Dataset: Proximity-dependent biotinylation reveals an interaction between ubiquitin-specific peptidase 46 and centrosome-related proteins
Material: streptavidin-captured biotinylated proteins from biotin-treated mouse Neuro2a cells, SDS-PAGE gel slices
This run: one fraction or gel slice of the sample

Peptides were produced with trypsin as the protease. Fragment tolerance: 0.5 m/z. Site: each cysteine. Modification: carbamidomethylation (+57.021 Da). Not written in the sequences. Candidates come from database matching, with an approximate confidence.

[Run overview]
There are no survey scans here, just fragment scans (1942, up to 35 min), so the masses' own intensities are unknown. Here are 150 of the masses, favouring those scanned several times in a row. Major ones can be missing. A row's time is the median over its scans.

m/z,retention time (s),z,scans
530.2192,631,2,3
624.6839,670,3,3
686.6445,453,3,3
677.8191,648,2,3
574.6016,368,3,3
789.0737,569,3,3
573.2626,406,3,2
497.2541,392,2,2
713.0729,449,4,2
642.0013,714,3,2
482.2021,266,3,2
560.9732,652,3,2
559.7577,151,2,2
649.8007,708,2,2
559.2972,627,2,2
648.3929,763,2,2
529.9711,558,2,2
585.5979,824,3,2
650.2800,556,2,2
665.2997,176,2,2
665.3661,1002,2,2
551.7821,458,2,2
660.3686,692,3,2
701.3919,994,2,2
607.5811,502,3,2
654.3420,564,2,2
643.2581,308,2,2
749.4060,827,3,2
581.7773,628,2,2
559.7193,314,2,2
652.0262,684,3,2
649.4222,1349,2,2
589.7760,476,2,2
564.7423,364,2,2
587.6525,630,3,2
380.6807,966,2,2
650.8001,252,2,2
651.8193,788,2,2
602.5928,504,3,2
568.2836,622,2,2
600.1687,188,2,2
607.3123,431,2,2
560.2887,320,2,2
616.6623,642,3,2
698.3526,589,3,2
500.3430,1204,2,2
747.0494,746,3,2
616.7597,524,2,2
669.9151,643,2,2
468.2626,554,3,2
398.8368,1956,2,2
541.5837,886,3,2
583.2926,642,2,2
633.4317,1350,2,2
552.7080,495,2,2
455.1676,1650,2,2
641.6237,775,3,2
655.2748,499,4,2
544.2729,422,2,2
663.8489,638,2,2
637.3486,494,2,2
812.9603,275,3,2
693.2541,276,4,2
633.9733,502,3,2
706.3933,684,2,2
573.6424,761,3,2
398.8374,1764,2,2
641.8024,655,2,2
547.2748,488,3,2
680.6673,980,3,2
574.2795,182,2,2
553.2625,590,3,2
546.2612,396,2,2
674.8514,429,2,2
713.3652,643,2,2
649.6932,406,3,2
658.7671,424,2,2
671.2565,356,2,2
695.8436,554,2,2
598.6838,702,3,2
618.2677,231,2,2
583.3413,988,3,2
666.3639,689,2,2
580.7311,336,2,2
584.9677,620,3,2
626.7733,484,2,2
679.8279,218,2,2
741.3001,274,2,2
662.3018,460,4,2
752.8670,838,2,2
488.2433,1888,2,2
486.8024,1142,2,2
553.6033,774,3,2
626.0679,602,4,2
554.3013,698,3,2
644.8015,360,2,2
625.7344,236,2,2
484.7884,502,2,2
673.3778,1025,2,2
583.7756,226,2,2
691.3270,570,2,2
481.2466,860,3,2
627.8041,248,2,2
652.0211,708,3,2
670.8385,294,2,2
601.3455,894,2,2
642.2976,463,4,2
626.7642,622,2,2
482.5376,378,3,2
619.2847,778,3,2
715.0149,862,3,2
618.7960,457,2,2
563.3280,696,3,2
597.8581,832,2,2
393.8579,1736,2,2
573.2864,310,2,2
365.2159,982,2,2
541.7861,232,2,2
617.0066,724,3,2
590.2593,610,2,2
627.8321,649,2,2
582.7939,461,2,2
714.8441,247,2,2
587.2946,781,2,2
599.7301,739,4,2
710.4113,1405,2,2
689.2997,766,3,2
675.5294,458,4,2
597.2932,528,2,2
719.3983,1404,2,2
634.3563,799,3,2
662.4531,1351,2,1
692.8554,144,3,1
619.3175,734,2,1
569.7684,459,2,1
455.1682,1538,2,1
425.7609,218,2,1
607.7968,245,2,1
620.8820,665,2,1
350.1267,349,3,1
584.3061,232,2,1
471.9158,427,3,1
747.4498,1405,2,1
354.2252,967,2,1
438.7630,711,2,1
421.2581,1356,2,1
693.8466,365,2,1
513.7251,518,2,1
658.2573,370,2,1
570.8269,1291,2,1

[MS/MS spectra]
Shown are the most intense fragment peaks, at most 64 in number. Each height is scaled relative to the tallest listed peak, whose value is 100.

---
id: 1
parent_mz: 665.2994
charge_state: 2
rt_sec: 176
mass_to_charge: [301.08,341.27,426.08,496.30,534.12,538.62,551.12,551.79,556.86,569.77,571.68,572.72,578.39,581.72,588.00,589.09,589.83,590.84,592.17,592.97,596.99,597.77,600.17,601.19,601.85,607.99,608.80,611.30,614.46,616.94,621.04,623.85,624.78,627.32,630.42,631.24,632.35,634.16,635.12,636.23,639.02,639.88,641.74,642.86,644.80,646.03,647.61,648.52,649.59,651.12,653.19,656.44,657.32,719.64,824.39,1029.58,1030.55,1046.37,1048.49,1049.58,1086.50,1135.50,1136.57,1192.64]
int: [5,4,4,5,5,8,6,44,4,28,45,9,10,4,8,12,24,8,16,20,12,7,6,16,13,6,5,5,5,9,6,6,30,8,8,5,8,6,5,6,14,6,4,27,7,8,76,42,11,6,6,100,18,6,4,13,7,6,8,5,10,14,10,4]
Assigned peaks: 341.27 [y3], 426.08 [b5], 496.30 [y10^2], 588.00 [y13-H2O^2], 596.99 [y13^2], 611.30 [b7], 632.35 [y6], 656.44 [p-H2O^2], 824.39 [b10-H2O], 1046.37 [b12], 1048.49 [y11], 1049.58 [y11+i], 1135.50 [y12], 1136.57 [y12+i], 1192.64 [y13]
Candidate peptides:
1) HGSGSGQSSGFGHK [0.99]
From: Hornerin (HRNR, Q86YZ3, Homo sapiens), a common contaminant

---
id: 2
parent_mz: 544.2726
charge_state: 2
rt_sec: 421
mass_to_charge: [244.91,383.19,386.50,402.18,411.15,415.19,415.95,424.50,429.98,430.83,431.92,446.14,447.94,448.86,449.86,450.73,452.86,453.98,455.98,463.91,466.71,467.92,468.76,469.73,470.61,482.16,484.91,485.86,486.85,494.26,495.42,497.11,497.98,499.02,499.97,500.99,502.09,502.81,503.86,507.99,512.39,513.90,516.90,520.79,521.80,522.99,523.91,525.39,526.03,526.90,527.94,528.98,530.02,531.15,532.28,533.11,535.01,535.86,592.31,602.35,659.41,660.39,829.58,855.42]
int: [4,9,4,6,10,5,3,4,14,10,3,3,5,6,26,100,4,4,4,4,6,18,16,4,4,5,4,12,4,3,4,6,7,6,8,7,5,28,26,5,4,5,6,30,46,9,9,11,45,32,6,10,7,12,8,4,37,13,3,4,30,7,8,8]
Assigned peaks: 402.18 [y3], 411.15 [b4-H2O], 531.15 [y4], 535.01 [p-H2O^2], 602.35 [y5], 659.41 [y6], 660.39 [y6+i]
Candidate peptides:
1) EEGLGAENLR [0.99]
From: Acetyl-CoA carboxylase 1 (Acaca, Q5SWU9)

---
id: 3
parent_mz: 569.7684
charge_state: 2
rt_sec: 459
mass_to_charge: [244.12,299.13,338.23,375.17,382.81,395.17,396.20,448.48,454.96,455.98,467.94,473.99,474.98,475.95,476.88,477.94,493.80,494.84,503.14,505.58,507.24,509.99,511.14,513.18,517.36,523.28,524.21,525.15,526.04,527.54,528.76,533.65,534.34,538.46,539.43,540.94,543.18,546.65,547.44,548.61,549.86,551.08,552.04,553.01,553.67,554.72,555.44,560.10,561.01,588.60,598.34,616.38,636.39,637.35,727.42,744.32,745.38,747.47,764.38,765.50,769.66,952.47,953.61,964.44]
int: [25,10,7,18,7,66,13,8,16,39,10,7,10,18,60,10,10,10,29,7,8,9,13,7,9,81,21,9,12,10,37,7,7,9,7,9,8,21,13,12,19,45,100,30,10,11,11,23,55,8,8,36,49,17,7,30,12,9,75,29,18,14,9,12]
Assigned peaks: 244.12 [b3], 338.23 [y2], 375.17 [b4], 382.81 [y6^2], 395.17 [y3], 396.20 [y3+i], 448.48 [y7^2], 476.88 [y8^2], 503.14 [b5], 523.28 [y4], 524.21 [y4+i], 561.01 [p-H2O^2], 598.34 [b6-H2O], 616.38 [b6], 636.39 [y5], 637.35 [y5+i], 727.42 [b7-NH3], 744.32 [b7], 745.38 [b7+i], 764.38 [y6], 765.50 [y6+i], 952.47 [y8], 953.61 [y8+i], 964.44 [b9]
Candidate peptides:
1) DAGMQLQGYR [0.99]
From: Aspartate aminotransferase, mitochondrial (Got2, P05202)

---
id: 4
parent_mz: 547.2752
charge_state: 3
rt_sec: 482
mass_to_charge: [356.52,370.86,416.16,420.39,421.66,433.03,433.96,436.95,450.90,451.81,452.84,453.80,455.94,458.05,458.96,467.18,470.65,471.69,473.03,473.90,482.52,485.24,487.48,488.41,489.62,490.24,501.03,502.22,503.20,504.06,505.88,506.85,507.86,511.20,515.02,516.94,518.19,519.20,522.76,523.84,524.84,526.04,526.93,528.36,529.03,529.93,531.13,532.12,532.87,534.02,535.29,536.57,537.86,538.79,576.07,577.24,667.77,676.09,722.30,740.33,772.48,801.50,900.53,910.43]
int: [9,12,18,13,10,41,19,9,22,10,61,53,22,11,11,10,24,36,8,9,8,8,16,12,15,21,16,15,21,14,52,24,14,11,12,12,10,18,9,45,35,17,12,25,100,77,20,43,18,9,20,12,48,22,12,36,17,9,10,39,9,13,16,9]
Assigned peaks: 416.16 [b4], 420.39 [y7^2], 450.90 [b9^2], 455.94 [y8^2], 490.24 [y4], 532.12 [b10^2], 576.07 [b11^2], 577.24 [y5], 676.09 [b13^2], 740.33 [y6], 801.50 [b8], 900.53 [b9], 910.43 [y8]
Candidate peptides:
1) KMGVQSVAVYSEADR [0.99]
From: Methylcrotonoyl-CoA carboxylase subunit alpha, mitochondrial (Mccc1, Q99MR8)

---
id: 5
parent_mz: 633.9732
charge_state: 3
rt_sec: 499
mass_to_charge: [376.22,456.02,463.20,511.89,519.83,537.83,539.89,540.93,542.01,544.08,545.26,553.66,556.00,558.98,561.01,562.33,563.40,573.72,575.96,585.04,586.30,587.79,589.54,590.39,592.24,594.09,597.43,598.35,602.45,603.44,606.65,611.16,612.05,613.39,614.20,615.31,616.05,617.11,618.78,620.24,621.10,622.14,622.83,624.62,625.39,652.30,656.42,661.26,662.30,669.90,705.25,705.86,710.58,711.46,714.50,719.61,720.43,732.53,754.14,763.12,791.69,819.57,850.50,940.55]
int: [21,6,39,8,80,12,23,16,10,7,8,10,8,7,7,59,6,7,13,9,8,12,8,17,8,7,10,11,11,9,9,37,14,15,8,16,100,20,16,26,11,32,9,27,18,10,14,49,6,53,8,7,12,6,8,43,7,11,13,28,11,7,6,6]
Assigned peaks: 376.22 [y4], 463.20 [y5], 545.26 [y6-NH3], 562.33 [y6], 563.40 [y6+i], 585.04 [b14^2], 620.24 [b15^2], 661.26 [y7], 662.30 [y7+i], 669.90 [b16^2], 705.86 [y15^2], 719.61 [b17^2], 732.53 [y8], 763.12 [b18^2], 791.69 [b19^2], 819.57 [y9], 850.50 [b10]
Candidate peptides:
1) GGGGGGFRGFSSGSAVVSGGSR [0.90]
From: Keratin, type II cytoskeletal 2 epidermal (KRT2, P35908, Homo sapiens) (or a close relative), a common contaminant

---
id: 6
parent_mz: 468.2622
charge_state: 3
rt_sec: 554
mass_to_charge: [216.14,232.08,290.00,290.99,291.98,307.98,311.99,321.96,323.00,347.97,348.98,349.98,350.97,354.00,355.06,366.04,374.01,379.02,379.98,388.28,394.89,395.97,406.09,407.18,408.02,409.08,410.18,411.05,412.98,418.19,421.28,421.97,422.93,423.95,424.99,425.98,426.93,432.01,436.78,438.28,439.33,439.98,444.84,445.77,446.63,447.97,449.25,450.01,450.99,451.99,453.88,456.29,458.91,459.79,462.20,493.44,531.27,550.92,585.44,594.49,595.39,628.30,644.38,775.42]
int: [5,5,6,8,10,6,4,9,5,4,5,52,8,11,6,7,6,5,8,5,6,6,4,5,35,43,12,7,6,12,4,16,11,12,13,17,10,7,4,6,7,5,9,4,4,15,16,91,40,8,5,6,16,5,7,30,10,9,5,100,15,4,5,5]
Assigned peaks: 216.14 [b2], 290.00 [y2], 388.28 [y6^2], 418.19 [y3 or b4], 444.84 [y7^2], 493.44 [y8^2 or b9^2], 531.27 [y4], 550.92 [y9^2], 594.49 [y10^2], 628.30 [b6], 644.38 [y5], 775.42 [y6]
Candidate peptides:
1) SKSDPIMLLKDR [0.99]
From: Pyruvate dehydrogenase E1 component subunit alpha, somatic form, mitochondrial (Pdha1, P35486)

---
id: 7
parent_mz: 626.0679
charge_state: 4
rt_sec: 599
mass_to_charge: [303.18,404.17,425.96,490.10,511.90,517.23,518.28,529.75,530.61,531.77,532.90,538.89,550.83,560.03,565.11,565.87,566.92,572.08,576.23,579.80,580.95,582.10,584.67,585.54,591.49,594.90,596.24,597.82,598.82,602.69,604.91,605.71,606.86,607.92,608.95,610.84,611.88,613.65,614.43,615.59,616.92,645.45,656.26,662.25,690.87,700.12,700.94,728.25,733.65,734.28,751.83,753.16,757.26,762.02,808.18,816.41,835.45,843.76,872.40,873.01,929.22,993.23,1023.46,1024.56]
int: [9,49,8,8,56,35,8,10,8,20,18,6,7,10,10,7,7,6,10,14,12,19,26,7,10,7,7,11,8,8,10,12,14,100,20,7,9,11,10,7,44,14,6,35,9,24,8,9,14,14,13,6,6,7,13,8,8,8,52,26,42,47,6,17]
Assigned peaks: 303.18 [y3], 404.17 [y4], 517.23 [y5], 518.28 [y5+i], 582.10 [b15^3], 597.82 [b11^2], 645.45 [y6 or y11-H2O^2], 662.25 [b12^2 or b17^3], 700.12 [b18^3], 762.02 [y13^2], 808.18 [b14^2], 816.41 [b8], 843.76 [y14^2], 872.40 [b15^2], 929.22 [b16^2], 993.23 [b17^2]
Candidate peptides:
1) SKAEAESLYQSKYEELQITAGR [0.99]
From: Keratin, type II cytoskeletal 1 (KRT1, P04264, Homo sapiens) (or a close relative), a common contaminant

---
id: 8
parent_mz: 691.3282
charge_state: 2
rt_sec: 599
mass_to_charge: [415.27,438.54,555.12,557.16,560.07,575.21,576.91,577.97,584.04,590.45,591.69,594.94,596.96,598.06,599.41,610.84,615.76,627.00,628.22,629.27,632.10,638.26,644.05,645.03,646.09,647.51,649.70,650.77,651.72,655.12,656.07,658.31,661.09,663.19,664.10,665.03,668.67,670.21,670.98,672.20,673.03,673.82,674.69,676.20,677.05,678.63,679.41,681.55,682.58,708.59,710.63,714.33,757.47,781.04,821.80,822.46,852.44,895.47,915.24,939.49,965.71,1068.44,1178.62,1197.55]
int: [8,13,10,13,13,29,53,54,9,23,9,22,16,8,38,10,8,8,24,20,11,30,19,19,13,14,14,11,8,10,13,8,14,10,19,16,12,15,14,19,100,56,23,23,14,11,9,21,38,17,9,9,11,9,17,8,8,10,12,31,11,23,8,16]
Assigned peaks: 415.27 [a4], 575.21 [y5], 599.41 [y10^2], 644.05 [b6], 656.07 [y11^2], 682.58 [p-H2O^2], 852.44 [y7], 939.49 [y8], 1068.44 [y9], 1178.62 [b10], 1197.55 [y10]
Candidate peptides:
1) ALEESNYELEGK [0.99]
From: Keratin, type I cytoskeletal 10 (KRT10, P13645, Homo sapiens) (or a close relative), a common contaminant

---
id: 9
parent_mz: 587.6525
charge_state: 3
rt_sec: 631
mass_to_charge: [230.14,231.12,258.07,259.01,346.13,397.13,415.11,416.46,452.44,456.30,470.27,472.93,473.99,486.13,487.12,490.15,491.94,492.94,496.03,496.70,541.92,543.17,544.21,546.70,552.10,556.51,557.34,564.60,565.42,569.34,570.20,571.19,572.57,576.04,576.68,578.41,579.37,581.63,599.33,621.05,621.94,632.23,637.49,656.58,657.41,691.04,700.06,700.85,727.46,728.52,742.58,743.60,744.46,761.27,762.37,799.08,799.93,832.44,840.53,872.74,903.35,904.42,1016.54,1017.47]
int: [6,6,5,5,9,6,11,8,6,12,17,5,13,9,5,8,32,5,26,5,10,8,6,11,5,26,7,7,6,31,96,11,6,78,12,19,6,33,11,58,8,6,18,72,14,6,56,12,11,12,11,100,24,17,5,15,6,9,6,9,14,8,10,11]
Assigned peaks: 258.07 [b2-H2O], 259.01 [b2-NH3], 346.13 [b3-NH3], 456.30 [y8^2], 470.27 [y4], 491.94 [y9^2], 496.03 [y14^3], 556.51 [y10^2], 599.33 [y5], 621.05 [y11^2], 632.23 [b6-H2O], 637.49 [b12-H2O^2], 656.58 [y12^2], 700.06 [y13^2], 727.46 [y6], 742.58 [b14-H2O^2], 743.60 [y14^2], 761.27 [b7-H2O], 799.08 [b15-H2O^2], 832.44 [b8-H2O], 840.53 [y7], 903.35 [b9-H2O], 1016.54 [b10-H2O]
Candidate peptides:
1) QFSSAEEAALKEPIIK [0.99]
From: Methylcrotonoyl-CoA carboxylase beta chain, mitochondrial (Mccc2, Q3ULD5)

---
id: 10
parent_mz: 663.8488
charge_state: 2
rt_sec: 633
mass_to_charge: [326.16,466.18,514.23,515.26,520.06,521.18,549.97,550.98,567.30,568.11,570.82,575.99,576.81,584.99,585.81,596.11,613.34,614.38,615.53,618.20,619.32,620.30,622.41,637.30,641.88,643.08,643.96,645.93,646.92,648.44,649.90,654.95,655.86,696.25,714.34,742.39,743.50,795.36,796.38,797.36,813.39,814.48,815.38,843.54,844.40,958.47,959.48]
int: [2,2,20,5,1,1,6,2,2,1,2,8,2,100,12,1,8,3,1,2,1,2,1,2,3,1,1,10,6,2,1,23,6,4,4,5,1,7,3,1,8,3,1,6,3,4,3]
Assigned peaks: 466.18 [b5-H2O], 514.23 [y4], 515.26 [y4+i], 575.99 [y10-H2O^2], 584.99 [y10^2], 613.34 [y5], 614.38 [y5+i], 654.95 [p-H2O^2], 696.25 [b7-H2O], 714.34 [b7], 742.39 [y6], 743.50 [y6+i], 795.36 [b8-H2O], 813.39 [b8], 814.48 [b8+i], 843.54 [y7], 844.40 [y7+i], 958.47 [y8], 959.48 [y8+i]
Candidate peptides:
1) GTPLDTEVPLER [0.90]
From: Pyruvate carboxylase, mitochondrial (Pc, Q05920)

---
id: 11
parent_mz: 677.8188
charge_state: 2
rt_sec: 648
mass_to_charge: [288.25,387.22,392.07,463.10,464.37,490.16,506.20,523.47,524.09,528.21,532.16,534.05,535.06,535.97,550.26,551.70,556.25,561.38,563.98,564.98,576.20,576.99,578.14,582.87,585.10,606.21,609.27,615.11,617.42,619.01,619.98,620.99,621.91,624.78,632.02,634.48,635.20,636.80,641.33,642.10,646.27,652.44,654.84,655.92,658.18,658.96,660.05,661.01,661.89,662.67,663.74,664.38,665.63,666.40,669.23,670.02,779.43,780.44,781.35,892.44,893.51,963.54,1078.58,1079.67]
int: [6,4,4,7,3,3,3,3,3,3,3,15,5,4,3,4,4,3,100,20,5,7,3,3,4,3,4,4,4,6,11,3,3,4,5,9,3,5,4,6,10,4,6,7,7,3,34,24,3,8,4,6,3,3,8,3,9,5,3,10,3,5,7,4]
Assigned peaks: 288.25 [y2], 387.22 [y3], 392.07 [b3], 463.10 [b4], 550.26 [y4], 576.20 [b5], 664.38 [y5], 779.43 [y6], 780.44 [y6+i], 892.44 [y7], 893.51 [y7+i], 963.54 [y8], 1078.58 [y9], 1079.67 [y9+i]
Candidate peptides:
1) M[Oxidation]EDALDNYVIR [0.90]
From: Propionyl-CoA carboxylase alpha chain, mitochondrial (Pcca, Q91ZA3)

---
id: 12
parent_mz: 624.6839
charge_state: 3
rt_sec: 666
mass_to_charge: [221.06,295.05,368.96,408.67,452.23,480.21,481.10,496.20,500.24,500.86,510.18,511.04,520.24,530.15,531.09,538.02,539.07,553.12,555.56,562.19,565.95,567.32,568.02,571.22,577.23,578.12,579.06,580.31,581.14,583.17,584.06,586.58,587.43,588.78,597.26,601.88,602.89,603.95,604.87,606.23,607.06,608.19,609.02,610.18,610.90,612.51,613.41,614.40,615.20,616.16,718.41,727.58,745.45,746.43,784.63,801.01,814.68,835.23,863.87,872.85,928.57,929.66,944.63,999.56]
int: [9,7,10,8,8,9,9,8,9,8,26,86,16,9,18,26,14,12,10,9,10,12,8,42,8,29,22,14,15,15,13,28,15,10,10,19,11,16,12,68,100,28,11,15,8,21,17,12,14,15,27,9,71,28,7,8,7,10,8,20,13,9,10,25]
Assigned peaks: 452.23 [y4], 500.24 [b9^2], 520.24 [b4], 578.12 [y11^2], 586.58 [y16^3], 718.41 [b6], 745.45 [y7], 746.43 [y7+i], 784.63 [b14^2], 801.01 [y15^2], 835.23 [b15^2], 863.87 [b16^2], 928.57 [b8], 929.66 [b8+i], 944.63 [y9], 999.56 [b9]
Candidate peptides:
1) DRTFPTPIAKPPVFTGK [0.99]
From: Lipoamide acyltransferase component of branched-chain alpha-keto acid dehydrogenase complex, mitochondrial (Dbt, P53395)

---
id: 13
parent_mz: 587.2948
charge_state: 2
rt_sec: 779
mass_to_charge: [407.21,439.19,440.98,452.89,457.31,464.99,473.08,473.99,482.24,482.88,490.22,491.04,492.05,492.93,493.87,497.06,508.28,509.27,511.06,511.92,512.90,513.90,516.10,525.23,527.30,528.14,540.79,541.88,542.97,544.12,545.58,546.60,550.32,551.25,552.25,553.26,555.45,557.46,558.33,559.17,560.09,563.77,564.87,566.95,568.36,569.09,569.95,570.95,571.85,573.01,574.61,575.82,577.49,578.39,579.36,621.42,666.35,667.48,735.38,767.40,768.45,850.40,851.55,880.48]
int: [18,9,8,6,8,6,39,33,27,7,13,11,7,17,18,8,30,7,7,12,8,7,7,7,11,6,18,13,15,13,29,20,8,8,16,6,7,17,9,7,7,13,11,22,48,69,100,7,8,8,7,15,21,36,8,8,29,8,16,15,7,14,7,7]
Assigned peaks: 407.21 [y3], 439.19 [b4], 482.24 [y8^2], 490.22 [y4-H2O], 508.28 [y4], 509.27 [y4+i], 525.23 [a5], 553.26 [b5], 578.39 [p-H2O^2], 621.42 [y5], 666.35 [b6], 667.48 [b6+i], 735.38 [y6], 767.40 [b7], 768.45 [b7+i], 850.40 [y7], 851.55 [y7+i], 880.48 [b8-H2O]
Candidate peptides:
1) [Gln->pyro-Glu]-QVLDNLTMEK [0.99]
From: Keratin, type I cytoskeletal 9 (KRT9, P35527, Homo sapiens) (or a close relative), a common contaminant

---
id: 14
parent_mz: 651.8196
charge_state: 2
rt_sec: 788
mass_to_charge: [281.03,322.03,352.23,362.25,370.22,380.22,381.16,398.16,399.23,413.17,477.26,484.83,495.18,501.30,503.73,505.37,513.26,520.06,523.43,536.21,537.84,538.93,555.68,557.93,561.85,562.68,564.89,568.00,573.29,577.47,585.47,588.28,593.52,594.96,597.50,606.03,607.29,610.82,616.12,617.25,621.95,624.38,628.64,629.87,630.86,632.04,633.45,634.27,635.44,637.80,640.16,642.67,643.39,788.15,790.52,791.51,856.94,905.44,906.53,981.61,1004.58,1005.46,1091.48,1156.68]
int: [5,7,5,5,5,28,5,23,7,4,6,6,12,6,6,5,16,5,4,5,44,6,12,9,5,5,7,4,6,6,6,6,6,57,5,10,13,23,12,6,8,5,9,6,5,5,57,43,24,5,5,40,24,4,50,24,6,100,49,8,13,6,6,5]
Assigned peaks: 281.03 [b4-H2O], 370.22 [a5], 380.22 [b5-H2O], 381.16 [b5-H2O+i], 398.16 [b5], 399.23 [b5+i], 495.18 [b6-H2O], 513.26 [b6], 594.96 [y10^2], 642.67 [p-H2O^2], 790.52 [y6], 791.51 [y6+i], 905.44 [y7], 906.53 [y7+i], 981.61 [b10], 1004.58 [y8], 1005.46 [y8+i], 1091.48 [y9]
Candidate peptides:
1) GGPSVDPEELFR [0.99]
From: DnaJ homolog subfamily A member 3, mitochondrial (Dnaja3, Q99M87)

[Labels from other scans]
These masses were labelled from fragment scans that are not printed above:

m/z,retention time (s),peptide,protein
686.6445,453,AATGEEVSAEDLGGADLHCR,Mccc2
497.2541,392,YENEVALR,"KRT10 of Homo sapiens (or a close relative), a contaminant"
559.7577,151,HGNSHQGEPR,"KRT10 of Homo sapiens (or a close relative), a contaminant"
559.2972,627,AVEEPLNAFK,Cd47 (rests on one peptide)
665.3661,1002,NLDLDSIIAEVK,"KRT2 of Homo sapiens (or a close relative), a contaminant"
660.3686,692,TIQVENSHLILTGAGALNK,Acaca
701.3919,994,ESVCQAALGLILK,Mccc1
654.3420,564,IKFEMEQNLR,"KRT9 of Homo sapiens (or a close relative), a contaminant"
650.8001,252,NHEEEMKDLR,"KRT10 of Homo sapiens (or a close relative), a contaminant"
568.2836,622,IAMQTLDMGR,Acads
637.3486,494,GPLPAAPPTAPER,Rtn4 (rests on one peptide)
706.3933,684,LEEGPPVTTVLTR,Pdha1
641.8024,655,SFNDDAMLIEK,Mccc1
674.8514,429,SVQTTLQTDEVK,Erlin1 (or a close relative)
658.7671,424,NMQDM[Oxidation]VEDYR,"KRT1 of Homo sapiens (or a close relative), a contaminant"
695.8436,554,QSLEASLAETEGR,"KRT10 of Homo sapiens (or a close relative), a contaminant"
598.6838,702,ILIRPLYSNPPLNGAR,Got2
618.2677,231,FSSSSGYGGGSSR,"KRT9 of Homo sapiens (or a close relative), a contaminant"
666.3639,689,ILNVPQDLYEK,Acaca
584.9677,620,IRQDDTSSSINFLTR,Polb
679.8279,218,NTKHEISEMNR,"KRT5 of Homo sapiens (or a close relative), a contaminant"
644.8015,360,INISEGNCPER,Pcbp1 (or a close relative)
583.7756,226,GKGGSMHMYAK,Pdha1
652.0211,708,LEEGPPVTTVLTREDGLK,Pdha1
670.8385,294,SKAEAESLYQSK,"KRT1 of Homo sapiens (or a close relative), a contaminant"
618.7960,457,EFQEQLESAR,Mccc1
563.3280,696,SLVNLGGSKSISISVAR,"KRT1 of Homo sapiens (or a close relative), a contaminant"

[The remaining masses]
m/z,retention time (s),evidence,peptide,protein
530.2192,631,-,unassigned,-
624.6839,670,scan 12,DRTFPTPIAKPPVFTGK,Dbt
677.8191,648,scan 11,M[Oxidation]EDALDNYVIR,Pcca
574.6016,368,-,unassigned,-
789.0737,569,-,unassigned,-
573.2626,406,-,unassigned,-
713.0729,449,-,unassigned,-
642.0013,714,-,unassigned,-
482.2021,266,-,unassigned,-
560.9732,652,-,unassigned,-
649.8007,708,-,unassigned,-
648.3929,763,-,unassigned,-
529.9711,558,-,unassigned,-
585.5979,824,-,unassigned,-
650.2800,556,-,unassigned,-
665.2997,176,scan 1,HGSGSGQSSGFGHK,"HRNR of Homo sapiens, a contaminant"
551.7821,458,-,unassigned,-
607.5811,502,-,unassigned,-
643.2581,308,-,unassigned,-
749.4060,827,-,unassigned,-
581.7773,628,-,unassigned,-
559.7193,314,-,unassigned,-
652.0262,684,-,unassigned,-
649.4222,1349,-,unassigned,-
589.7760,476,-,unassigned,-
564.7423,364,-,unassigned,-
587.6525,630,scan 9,QFSSAEEAALKEPIIK,Mccc2
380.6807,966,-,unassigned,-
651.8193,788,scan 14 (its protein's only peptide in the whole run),GGPSVDPEELFR,Dnaja3 (rests on one peptide)
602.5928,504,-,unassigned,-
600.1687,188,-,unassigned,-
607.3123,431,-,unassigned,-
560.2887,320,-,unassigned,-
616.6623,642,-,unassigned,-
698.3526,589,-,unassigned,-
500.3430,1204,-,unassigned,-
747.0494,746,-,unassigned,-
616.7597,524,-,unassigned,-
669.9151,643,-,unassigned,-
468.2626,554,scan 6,SKSDPIMLLKDR,Pdha1
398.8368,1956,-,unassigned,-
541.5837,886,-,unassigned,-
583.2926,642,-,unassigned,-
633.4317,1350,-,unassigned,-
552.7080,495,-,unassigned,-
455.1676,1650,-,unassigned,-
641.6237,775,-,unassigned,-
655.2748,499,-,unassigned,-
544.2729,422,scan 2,EEGLGAENLR,Acaca
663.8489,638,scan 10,GTPLDTEVPLER,Pc
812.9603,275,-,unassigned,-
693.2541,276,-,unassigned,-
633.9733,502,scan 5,GGGGGGFRGFSSGSAVVSGGSR,"KRT2 of Homo sapiens (or a close relative), a contaminant"
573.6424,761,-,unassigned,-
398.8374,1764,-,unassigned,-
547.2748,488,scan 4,KMGVQSVAVYSEADR,Mccc1
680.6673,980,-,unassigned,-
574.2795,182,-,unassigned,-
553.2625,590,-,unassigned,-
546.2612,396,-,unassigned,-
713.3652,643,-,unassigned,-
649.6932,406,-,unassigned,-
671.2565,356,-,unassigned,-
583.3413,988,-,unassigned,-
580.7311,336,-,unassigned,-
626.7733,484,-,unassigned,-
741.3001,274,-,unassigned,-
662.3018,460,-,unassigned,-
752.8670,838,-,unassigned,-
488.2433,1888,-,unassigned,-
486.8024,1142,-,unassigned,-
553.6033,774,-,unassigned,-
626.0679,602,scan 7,SKAEAESLYQSKYEELQITAGR,"KRT1 of Homo sapiens (or a close relative), a contaminant"
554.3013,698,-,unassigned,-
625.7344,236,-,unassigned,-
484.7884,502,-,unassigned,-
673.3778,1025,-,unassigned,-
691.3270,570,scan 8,ALEESNYELEGK,"KRT10 of Homo sapiens (or a close relative), a contaminant"
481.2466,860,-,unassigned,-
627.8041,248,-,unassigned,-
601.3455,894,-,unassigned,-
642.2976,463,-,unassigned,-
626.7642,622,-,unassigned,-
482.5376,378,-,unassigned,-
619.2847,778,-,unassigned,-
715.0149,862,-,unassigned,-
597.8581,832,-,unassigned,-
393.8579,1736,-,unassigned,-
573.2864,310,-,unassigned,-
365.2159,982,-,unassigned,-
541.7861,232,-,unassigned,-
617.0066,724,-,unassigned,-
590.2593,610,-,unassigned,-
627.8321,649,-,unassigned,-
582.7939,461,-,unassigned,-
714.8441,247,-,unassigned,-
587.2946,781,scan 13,[Gln->pyro-Glu]-QVLDNLTMEK,"KRT9 of Homo sapiens (or a close relative), a contaminant"
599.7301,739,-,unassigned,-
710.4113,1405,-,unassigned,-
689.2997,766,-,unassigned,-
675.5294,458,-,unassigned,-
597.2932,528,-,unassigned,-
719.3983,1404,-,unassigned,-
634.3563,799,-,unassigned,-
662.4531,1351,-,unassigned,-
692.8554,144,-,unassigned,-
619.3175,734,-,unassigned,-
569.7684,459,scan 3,DAGMQLQGYR,Got2
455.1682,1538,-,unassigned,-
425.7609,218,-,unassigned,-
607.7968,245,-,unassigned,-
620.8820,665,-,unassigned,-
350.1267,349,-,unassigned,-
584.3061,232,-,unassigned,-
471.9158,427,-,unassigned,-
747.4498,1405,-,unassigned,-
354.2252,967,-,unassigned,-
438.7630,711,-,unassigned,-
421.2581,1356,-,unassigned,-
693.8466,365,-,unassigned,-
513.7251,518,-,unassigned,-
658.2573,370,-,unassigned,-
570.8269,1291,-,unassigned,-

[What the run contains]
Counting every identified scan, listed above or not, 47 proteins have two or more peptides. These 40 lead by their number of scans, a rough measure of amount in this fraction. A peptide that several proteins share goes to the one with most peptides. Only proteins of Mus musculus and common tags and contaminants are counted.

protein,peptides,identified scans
"Keratin, type II cytoskeletal 1 (KRT1, P04264, Homo sapiens), a common contaminant",38,52
"Acetyl-CoA carboxylase 1 (Acaca, Q5SWU9)",35,39
"Keratin, type I cytoskeletal 10 (KRT10, P13645, Homo sapiens), a common contaminant",22,36
"Pyruvate carboxylase, mitochondrial (Pc, Q05920)",28,34
"Pyruvate dehydrogenase E1 component subunit alpha, somatic form, mitochondrial (Pdha1, P35486)",23,30
"Keratin, type II cytoskeletal 2 epidermal (KRT2, P35908, Homo sapiens), a common contaminant",22,28
"Keratin, type I cytoskeletal 9 (KRT9, P35527, Homo sapiens), a common contaminant",16,25
"Methylcrotonoyl-CoA carboxylase beta chain, mitochondrial (Mccc2, Q3ULD5)",16,24
"Methylcrotonoyl-CoA carboxylase subunit alpha, mitochondrial (Mccc1, Q99MR8)",19,21
"Propionyl-CoA carboxylase alpha chain, mitochondrial (Pcca, Q91ZA3)",14,20
"Trypsin (P00761, Sus scrofa), a common contaminant",3,13
"Hornerin (HRNR, Q86YZ3, Homo sapiens), a common contaminant",10,12
"Poly(rC)-binding protein 1 (Pcbp1, P60335)",9,12
"Propionyl-CoA carboxylase beta chain, mitochondrial (Pccb, Q99MN9)",9,10
"Keratin, type II cytoskeletal 5 (KRT5, P13647, Homo sapiens), a common contaminant",8,9
"Lipoamide acyltransferase component of branched-chain alpha-keto acid dehydrogenase complex, mitochondrial (Dbt, P53395)",6,8
"ELAV-like protein 4 (Elavl4, Q61701)",6,6
"Tubulin beta-5 chain (Tubb5, P99024) (or a close relative)",3,6
"Isocitrate dehydrogenase [NAD] subunit, mitochondrial (Idh3b, Q91VA7)",4,5
"Protein transport protein Sec61 subunit alpha isoform 1 (Sec61a1, P61620)",4,4
"Activator of 90 kDa heat shock protein ATPase homolog 2 (Ahsa2, Q8N9S3)",4,4
"Actin, cytoplasmic 2 (Actg1, P63260) (or a close relative)",3,4
"Mitotic checkpoint protein BUB3 (Bub3, Q9WVA3)",3,4
"Streptavidin (P22629, Streptomyces avidinii), a common contaminant",2,4
"Small ribosomal subunit protein eS25 (Rps25, P62852)",3,3
"mRNA export factor (Rae1, Q8C570)",3,3
"Elongation factor 1-alpha 1 (Eef1a1, P10126)",3,3
"Methionine aminopeptidase 1 (Metap1, Q8BP48)",3,3
"Keratin, type I cytoskeletal 14 (KRT14, P02533, Homo sapiens), a common contaminant",3,3
"Erlin-1 (Erlin1, Q91X78) (or a close relative)",2,3
"Heterogeneous nuclear ribonucleoprotein M (Hnrnpm, Q9D0E1)",2,3
"Aspartate aminotransferase, mitochondrial (Got2, P05202)",2,2
"Histone H3.3 (H3-3a, P84244) (or a close relative)",2,2
"Histone H4 (H4c1, P62806)",2,2
"DDB1- and CUL4-associated factor 7 (Dcaf7, P61963)",2,2
"Heat shock cognate 71 kDa protein (Hspa8, P63017)",2,2
"Short-chain specific acyl-CoA dehydrogenase, mitochondrial (Acads, Q07417)",2,2
"Developmentally-regulated GTP-binding protein 1 (Drg1, P32233)",2,2
"26S proteasome non-ATPase regulatory subunit 13 (Psmd13, Q9WVJ2)",2,2
"DNA polymerase beta (Polb, Q8K409)",2,2